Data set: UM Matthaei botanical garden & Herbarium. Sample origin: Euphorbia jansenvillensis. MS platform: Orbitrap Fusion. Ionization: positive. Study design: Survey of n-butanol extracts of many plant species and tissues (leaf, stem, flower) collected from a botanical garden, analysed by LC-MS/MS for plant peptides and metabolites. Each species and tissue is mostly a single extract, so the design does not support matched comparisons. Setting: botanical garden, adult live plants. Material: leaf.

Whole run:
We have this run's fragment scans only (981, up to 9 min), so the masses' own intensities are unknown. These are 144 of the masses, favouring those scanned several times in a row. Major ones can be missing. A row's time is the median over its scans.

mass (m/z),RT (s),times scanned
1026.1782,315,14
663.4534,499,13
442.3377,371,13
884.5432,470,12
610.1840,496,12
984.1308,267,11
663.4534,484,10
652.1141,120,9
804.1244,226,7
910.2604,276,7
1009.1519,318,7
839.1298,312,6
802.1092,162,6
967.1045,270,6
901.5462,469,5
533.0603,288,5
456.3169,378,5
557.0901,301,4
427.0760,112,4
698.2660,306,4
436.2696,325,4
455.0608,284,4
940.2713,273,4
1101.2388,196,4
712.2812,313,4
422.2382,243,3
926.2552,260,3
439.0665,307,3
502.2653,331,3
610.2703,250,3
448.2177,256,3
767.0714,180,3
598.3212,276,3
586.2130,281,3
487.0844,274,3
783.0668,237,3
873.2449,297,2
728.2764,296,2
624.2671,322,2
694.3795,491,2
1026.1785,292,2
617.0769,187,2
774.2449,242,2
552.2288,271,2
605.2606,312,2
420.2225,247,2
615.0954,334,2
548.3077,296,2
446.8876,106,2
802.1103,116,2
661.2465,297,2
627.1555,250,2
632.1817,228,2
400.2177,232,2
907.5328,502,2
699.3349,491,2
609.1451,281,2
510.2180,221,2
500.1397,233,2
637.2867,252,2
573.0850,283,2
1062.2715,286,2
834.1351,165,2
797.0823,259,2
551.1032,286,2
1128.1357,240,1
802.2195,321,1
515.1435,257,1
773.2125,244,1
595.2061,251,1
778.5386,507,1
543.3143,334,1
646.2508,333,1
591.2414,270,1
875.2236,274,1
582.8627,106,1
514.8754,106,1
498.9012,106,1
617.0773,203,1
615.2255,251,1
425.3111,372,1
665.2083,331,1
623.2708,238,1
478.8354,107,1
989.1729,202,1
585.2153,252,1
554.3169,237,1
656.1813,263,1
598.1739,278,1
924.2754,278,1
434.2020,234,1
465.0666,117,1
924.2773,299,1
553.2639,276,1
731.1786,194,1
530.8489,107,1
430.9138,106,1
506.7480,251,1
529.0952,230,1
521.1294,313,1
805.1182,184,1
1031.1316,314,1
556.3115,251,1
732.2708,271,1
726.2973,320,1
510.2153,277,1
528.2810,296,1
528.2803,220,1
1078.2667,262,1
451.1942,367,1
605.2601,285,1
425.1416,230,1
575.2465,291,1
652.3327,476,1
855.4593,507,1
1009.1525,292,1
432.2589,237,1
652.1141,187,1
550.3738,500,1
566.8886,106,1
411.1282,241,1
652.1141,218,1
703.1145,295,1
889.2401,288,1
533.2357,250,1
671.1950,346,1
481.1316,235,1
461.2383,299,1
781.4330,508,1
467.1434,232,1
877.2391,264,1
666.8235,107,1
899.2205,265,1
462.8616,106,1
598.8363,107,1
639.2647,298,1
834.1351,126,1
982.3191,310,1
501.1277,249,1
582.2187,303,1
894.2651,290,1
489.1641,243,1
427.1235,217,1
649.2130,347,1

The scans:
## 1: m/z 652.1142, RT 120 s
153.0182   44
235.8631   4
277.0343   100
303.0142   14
C27H26NO18+; most likely C27H22O18 as [M+NH4]+. No structure assigned. (p = 0.99). Likely class: Tannins.
Candidates for C27H22O18 [M+NH4]+, with the chance of each: Strictinin, O=C(OC1OC2COC(=O)c3cc(O)c(O)c(O)c3-c3c(cc(O)c(O)c3O)C(=O)OC2C(O)C1O)c1cc(O)c(O)c(O)c1: 0.10; sanguiin h4, O=C(OC1OC(CO)C(O)C2OC(=O)c3cc(O)c(O)c(O)c3-c3c(cc(O)c(O)c3O)C(=O)OC12)c1cc(O)c(O)c(O)c1: 0.05; O=C(OC1C(O)OC2COC(=O)c3cc(O)c(O)c(O)c3-c3c(cc(O)c(O)c3O)C(=O)OC2C1O)c1cc(O)c(O)c(O)c1: 0.04; Hippomannin A, O=CC(OC(=O)c1cc(O)c(O)c(O)c1)C(O)C1OC(=O)c2cc(O)c(O)c(O)c2-c2c(cc(O)c(O)c2O)C(=O)OCC1O: 0.04; not listed: 0.77

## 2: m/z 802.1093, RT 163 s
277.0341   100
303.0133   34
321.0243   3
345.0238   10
C34H28NO22+; most likely C34H24O22 as [M+NH4]+. No structure assigned. (p = 0.99). Likely class: Tannins.
Candidates for C34H24O22 [M+NH4]+, with the chance of each: Pedunculagin, O=C1OCC2OC(O)C3OC(=O)c4cc(O)c(O)c(O)c4-c4c(cc(O)c(O)c4O)C(=O)OC3C2OC(=O)c2cc(O)c(O)c(O)c2-c2c1cc(O)c(O)c2O: 0.53; Casuariin, O=C1OCC(O)C(C2OC(=O)c3cc(O)c(O)c(O)c3-c3c(O)c(O)c(O)c4c3C(=O)OC2C4O)OC(=O)c2cc(O)c(O)c(O)c2-c2c1cc(O)c(O)c2O: 0.08; not listed: 0.39

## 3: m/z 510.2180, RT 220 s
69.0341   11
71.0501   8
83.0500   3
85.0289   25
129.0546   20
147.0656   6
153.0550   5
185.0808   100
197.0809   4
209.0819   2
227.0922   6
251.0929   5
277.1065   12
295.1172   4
[M+NH4]+ of C21H32O13; a weak lead is COc1cc(OC2OC(CO)C(O)C(O)C2OC2OC(C)C(O)C(O)C2O)cc(OC)c1OC or something close to it. (p = 0.52)

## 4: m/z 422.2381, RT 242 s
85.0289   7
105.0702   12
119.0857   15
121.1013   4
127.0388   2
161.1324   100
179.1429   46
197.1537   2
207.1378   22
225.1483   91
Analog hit: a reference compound | CC1=C(COC2OC(CO)C(O)C(O)C2O)C(C(CO)C(=O)O)CC1 | [M+NH4]+ | delta +42.0470 | +C3H6. That gives C19H32O9 ([M+NH4]+). The link is tentative.

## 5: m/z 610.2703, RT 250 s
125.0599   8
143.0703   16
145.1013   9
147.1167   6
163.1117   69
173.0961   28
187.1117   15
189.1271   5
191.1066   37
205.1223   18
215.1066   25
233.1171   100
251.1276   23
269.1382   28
C26H44NO15+; most likely C26H40O15 as [M+NH4]+. No structure assigned. (p = 0.98)

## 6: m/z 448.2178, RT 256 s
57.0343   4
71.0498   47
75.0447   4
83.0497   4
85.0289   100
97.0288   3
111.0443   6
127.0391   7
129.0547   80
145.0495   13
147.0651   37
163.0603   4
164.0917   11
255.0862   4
[M+NH4]+ of C20H30O10; a weak lead is CC1OC(OC2C(O)C(CO)OC(OCCc3ccccc3)C2O)C(O)C(O)C1O or something close to it. (p = 0.52) Likely class: Organooxygen compounds.

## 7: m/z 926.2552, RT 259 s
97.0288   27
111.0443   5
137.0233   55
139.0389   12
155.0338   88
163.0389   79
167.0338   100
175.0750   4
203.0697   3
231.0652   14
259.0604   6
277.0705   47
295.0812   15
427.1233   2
C40H48NO24+; most likely C40H44O24 as [M+NH4]+. No structure assigned. (p = 0.91)

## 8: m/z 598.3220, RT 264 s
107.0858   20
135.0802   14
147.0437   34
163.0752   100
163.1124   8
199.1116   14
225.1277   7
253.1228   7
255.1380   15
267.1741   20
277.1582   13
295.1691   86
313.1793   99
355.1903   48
C30H48NO11+; most likely C30H44O11 as [M+NH4]+. No structure assigned. (p = 0.87)

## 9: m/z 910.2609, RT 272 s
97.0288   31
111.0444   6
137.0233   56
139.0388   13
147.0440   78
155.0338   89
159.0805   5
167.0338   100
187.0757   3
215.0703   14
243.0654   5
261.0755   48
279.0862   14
C40H48NO23+; most likely C40H44O23 as [M+NH4]+. No structure assigned. (p = 0.99)

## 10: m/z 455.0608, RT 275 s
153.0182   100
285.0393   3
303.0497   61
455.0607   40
C22H15O11+; most likely C22H14O11 as [M+H]+. No structure assigned. (p = 0.97).
Candidates for C22H14O11 [M+H]+, with the chance of each: O=C(Oc1c(-c2ccc(O)c(O)c2)oc2cc(O)cc(O)c2c1=O)c1cc(O)c(O)c(O)c1: 0.10; O=C(Oc1cc(-c2oc3cc(O)cc(O)c3c(=O)c2O)ccc1O)c1cc(O)c(O)c(O)c1: 0.05; O=C(Oc1cc(O)c2c(=O)c(O)c(-c3ccc(O)c(O)c3)oc2c1)c1cc(O)c(O)c(O)c1: 0.04; O=C(Oc1c(-c2ccc(O)c(O)c2)oc2cc(O)cc(O)c2c1=O)c1c(O)cc(O)cc1O: 0.03; not listed: 0.78

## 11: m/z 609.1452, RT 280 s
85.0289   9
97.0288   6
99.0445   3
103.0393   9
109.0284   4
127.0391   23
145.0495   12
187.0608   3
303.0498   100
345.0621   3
[M+H]+ of C27H28O16; a weak lead is CC(O)(CC(=O)O)CC(=O)OCC1OC(Oc2c(-c3ccc(O)c(O)c3)oc3cc(O)cc(O)c3c2=O)C(O)C(O)C1O or something close to it. (p = 0.52).
Candidates for C27H28O16 [M+H]+, with the chance of each: CC(O)(CC(=O)O)CC(=O)OCC1OC(Oc2c(-c3ccc(O)c(O)c3)oc3cc(O)cc(O)c3c2=O)C(O)C(O)C1O: 0.34; not listed: 0.66

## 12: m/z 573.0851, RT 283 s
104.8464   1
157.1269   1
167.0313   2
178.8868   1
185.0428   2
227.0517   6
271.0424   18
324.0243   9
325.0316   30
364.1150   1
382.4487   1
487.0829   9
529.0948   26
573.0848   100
Tentative: Quercetin 3-O-malonylglucoside (C24H22O15, [M+Na]+), c12cc(O)cc(O)c1c(=O)c(OC1OC(COC(=O)CC(=O)O)C(O)C(O)C1O)c(-c1ccc(O)c(O)c1)o2, or a close isomer.

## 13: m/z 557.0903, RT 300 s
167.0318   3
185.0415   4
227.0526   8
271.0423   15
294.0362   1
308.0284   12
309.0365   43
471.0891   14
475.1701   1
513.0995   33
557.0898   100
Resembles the [M+Na]+ spectrum of Quercetin 3-O-malonylglucoside (O=C(O)CC(=O)OCC1OC(Oc2c(-c3ccc(O)c(O)c3)oc3cc(O)cc(O)c3c2=O)C(O)C(O)C1O, m/z 573.0851); the precursor differs by -O. So [M+Na]+ of C24H22O14. The scaffold is a hypothesis.

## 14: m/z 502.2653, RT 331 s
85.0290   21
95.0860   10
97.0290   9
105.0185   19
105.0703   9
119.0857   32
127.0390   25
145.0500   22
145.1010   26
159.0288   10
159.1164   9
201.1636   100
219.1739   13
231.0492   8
C24H40NO10+; most likely C24H36O10 as [M+NH4]+. No structure assigned. (p = 0.96) Likely class: Prenol lipids.

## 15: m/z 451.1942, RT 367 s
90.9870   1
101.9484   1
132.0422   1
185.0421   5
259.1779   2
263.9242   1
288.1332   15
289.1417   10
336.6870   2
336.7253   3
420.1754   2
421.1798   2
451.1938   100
[M+Na]+ of C21H32O9; a weak lead is CCCCOCC=Cc1cc(OC)c(OC2OC(CO)C(O)C(O)C2O)c(OC)c1 or something close to it. (p = 0.63) Likely class: Organooxygen compounds.

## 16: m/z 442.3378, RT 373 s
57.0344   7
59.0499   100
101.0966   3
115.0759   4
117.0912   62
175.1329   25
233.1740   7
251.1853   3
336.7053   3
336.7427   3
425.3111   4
Likely PPG (7), CC(O)COC(C)COC(C)COC(C)COC(C)COC(C)COC(C)CO (C21H44O8, [M+NH4]+). (p = 0.86). Likely class: Organooxygen compounds.
Candidates for C21H44O8 [M+NH4]+, with the chance of each: PPG (7), CC(O)COC(C)COC(C)COC(C)COC(C)COC(C)COC(C)CO: 0.86; CC(O)COCC(C)OCC(C)OCC(C)OCC(C)OCC(C)OCC(C)O: 0.03; not listed: 0.11

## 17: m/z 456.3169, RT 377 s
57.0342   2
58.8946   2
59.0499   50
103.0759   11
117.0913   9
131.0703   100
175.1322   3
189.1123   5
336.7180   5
C21H46NO9+; most likely C21H42O9 as [M+NH4]+. No structure assigned. (p = 0.99). Likely class: Organooxygen compounds.
Candidates for C21H42O9 [M+NH4]+, with the chance of each: CC(O)COC(C)COC(C)COC(C)COC(C)COC(C)COC(C)C(=O)O (in silico): 0.15; CC(O)COC(C)COC(C)COC(C)COC(C)COC(C)COCCC(=O)O: 0.05; not listed: 0.80

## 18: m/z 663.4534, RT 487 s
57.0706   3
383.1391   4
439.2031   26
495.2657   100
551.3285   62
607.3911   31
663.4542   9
Level 2: Tris(2,4-di-tert-butylphenyl)phosphate | C42H63O4P | [M+H]+ | CC(C)(C)c1ccc(OP(=O)(Oc2ccc(C(C)(C)C)cc2C(C)(C)C)Oc2ccc(C(C)(C)C)cc2C(C)(C)C)c(C(C)(C)C)c1. (Organic phosphoric acids and derivatives)

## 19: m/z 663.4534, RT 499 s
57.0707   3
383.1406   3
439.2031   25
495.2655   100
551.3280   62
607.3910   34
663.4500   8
Tris(2,4-di-tert-butylphenyl)phosphate, C42H63O4P, [M+H]+, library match (level 2). SMILES CC(C)(C)c1ccc(OP(=O)(Oc2ccc(C(C)(C)C)cc2C(C)(C)C)Oc2ccc(C(C)(C)C)cc2C(C)(C)C)c(C(C)(C)C)c1

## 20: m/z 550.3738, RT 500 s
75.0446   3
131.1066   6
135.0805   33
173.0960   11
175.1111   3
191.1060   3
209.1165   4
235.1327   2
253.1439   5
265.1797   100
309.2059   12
[M+NH4]+ of C31H48O7; best candidate, uncertain: CCCCOCCOCC(O)COc1ccc(C(C)(C)c2ccc(OCC(O)COCCCC)cc2)cc1. (p = 0.65). Likely class: Benzene and substituted derivatives.
Candidates for C31H48O7 [M+NH4]+, with the chance of each: CCCCOCCOCC(O)COc1ccc(C(C)(C)c2ccc(OCC(O)COCCCC)cc2)cc1: 0.65; CC(C)COCCOCC(O)COc1ccc(C(C)(C)c2ccc(OCC(O)COCC(C)C)cc2)cc1 (in silico): 0.03; not listed: 0.32

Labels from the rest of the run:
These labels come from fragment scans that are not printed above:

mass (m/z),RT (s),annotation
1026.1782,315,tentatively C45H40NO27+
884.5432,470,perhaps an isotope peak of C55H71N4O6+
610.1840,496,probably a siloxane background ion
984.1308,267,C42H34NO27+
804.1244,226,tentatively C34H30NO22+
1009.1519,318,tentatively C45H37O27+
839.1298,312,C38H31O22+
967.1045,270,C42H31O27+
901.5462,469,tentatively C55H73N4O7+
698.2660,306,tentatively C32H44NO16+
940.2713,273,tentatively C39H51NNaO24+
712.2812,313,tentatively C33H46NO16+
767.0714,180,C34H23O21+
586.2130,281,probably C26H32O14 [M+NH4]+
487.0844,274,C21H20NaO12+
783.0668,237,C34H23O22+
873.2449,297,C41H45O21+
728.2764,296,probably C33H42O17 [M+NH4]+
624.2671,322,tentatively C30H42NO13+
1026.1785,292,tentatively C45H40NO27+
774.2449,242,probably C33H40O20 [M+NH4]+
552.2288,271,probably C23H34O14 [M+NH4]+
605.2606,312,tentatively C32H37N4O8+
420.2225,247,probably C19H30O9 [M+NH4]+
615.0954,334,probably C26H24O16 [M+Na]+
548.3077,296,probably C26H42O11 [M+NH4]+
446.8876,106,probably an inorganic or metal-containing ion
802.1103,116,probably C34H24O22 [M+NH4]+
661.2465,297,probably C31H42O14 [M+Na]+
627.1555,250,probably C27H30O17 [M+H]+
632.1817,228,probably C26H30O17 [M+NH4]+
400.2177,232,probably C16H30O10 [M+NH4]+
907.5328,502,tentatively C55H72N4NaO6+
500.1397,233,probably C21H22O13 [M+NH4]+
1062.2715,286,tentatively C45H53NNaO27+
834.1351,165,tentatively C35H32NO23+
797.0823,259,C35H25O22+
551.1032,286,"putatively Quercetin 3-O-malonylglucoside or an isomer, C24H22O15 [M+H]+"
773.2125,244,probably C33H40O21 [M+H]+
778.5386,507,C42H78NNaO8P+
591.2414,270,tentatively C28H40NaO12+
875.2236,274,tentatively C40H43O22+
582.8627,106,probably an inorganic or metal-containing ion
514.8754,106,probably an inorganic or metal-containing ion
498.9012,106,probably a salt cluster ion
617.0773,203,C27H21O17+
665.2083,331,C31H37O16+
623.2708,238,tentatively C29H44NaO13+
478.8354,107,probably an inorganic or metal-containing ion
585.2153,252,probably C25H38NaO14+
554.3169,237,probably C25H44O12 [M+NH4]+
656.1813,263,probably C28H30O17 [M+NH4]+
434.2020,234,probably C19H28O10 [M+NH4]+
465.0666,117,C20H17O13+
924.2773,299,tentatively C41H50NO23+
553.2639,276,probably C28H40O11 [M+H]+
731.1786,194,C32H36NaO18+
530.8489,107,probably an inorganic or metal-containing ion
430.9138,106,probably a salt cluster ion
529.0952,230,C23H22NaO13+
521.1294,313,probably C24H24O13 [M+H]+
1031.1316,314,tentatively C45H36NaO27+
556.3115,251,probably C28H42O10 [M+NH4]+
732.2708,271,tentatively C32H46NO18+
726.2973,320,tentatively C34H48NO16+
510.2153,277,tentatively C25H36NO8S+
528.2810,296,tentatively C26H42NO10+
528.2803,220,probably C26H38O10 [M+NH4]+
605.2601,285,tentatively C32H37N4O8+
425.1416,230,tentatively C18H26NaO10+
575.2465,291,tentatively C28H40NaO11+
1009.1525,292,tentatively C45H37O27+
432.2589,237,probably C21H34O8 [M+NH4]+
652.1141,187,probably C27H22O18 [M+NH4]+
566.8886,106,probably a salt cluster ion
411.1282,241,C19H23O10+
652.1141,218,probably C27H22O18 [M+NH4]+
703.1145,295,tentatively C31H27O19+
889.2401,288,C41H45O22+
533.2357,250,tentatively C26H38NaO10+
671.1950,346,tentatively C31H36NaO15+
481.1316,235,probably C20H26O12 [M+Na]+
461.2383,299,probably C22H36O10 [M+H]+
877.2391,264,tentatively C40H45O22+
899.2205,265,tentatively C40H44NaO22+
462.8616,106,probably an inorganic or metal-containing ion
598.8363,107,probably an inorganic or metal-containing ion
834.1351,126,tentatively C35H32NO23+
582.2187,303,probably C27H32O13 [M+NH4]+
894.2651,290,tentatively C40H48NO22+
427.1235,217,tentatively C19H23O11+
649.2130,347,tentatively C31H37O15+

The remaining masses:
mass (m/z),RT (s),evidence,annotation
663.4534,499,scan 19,"putatively Tris(2,4-di-tert-butylphenyl)phosphate, C42H63O4P [M+H]+, usually a lab contaminant"
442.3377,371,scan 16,"likely PPG (7), C21H44O8 [M+NH4]+, usually a lab contaminant"
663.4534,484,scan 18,"putatively Tris(2,4-di-tert-butylphenyl)phosphate, C42H63O4P [M+H]+, usually a lab contaminant"
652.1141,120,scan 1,probably C27H22O18 [M+NH4]+
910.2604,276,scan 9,probably C40H44O23 [M+NH4]+
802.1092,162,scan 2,probably C34H24O22 [M+NH4]+
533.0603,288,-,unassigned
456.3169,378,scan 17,probably C21H42O9 [M+NH4]+
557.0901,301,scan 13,probably C24H22O14 [M+Na]+
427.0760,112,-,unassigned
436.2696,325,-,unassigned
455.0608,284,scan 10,probably C22H14O11 [M+H]+
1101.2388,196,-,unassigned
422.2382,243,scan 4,probably C19H32O9 [M+NH4]+
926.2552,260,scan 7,probably C40H44O24 [M+NH4]+
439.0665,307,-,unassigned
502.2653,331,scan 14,probably C24H36O10 [M+NH4]+
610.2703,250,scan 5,probably C26H40O15 [M+NH4]+
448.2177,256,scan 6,"tentatively CC1OC(OC2C(O)C(CO)OC(OCCc3ccccc3)C2O)C(O)C(O)C1O or an isomer, C20H30O10 [M+NH4]+"
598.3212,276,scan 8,probably C30H44O11 [M+NH4]+
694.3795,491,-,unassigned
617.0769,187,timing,probably [M+H-H2O]+ of the molecule that gives 652.1141 (C27H22O18)
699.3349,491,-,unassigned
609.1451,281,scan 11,"tentatively CC(O)(CC(=O)O)CC(=O)OCC1OC(Oc2c(-c3ccc(O)c(O)c3)oc3cc(O)cc(O)c3c2=O)C(O)C(O)C1O or an isomer, C27H28O16 [M+H]+"
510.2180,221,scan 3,"tentatively COc1cc(OC2OC(CO)C(O)C(O)C2OC2OC(C)C(O)C(O)C2O)cc(OC)c1OC or an isomer, C21H32O13 [M+NH4]+"
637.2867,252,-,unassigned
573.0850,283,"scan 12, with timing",probably [M+Na]+ of the molecule that gives 551.1032 (putatively Quercetin 3-O-malonylglucoside or an isomer)
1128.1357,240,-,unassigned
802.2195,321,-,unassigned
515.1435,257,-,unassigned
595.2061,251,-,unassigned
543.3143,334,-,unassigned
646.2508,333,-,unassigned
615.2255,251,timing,probably [M+Na]+ of the molecule that gives 610.2703 (C26H40O15)
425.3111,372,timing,"probably [M+H]+ of the molecule that gives 442.3377 (likely PPG (7)), usually a lab contaminant"
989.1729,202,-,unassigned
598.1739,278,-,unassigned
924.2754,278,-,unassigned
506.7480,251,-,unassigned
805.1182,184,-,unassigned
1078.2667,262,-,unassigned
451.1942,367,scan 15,"tentatively CCCCOCC=Cc1cc(OC)c(OC2OC(CO)C(O)C(O)C2O)c(OC)c1 or an isomer, C21H32O9 [M+Na]+"
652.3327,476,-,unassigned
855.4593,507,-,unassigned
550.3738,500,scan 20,"tentatively CCCCOCCOCC(O)COc1ccc(C(C)(C)c2ccc(OCC(O)COCCCC)cc2)cc1, C31H48O7 [M+NH4]+, usually a lab contaminant"
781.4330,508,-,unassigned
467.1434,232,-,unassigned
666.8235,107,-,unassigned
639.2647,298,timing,probably [M+H]+ of the molecule that gives 661.2465 (C31H42O14)
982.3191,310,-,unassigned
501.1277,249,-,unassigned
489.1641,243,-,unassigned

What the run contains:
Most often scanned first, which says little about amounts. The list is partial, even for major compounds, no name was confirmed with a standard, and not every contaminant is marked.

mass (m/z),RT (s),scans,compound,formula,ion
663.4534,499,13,"putatively Tris(2,4-di-tert-butylphenyl)phosphate, usually a lab contaminant",C42H63O4P,[M+H]+
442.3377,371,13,"likely PPG (7), usually a lab contaminant",C21H44O8,[M+NH4]+
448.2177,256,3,tentatively CC1OC(OC2C(O)C(CO)OC(OCCc3ccccc3)C2O)C(O)C(O)C1O or an isomer,C20H30O10,[M+NH4]+
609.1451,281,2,tentatively CC(O)(CC(=O)O)CC(=O)OCC1OC(Oc2c(-c3ccc(O)c(O)c3)oc3cc(O)cc(O)c3c2=O)C(O)C(O)C1O or an isomer,C27H28O16,[M+H]+
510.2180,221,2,tentatively COc1cc(OC2OC(CO)C(O)C(O)C2OC2OC(C)C(O)C(O)C2O)cc(OC)c1OC or an isomer,C21H32O13,[M+NH4]+
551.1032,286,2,putatively Quercetin 3-O-malonylglucoside or an isomer,C24H22O15,[M+H]+
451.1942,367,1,tentatively CCCCOCC=Cc1cc(OC)c(OC2OC(CO)C(O)C(O)C2O)c(OC)c1 or an isomer,C21H32O9,[M+Na]+
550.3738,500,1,"tentatively CCCCOCCOCC(O)COc1ccc(C(C)(C)c2ccc(OCC(O)COCCCC)cc2)cc1, usually a lab contaminant",C31H48O7,[M+NH4]+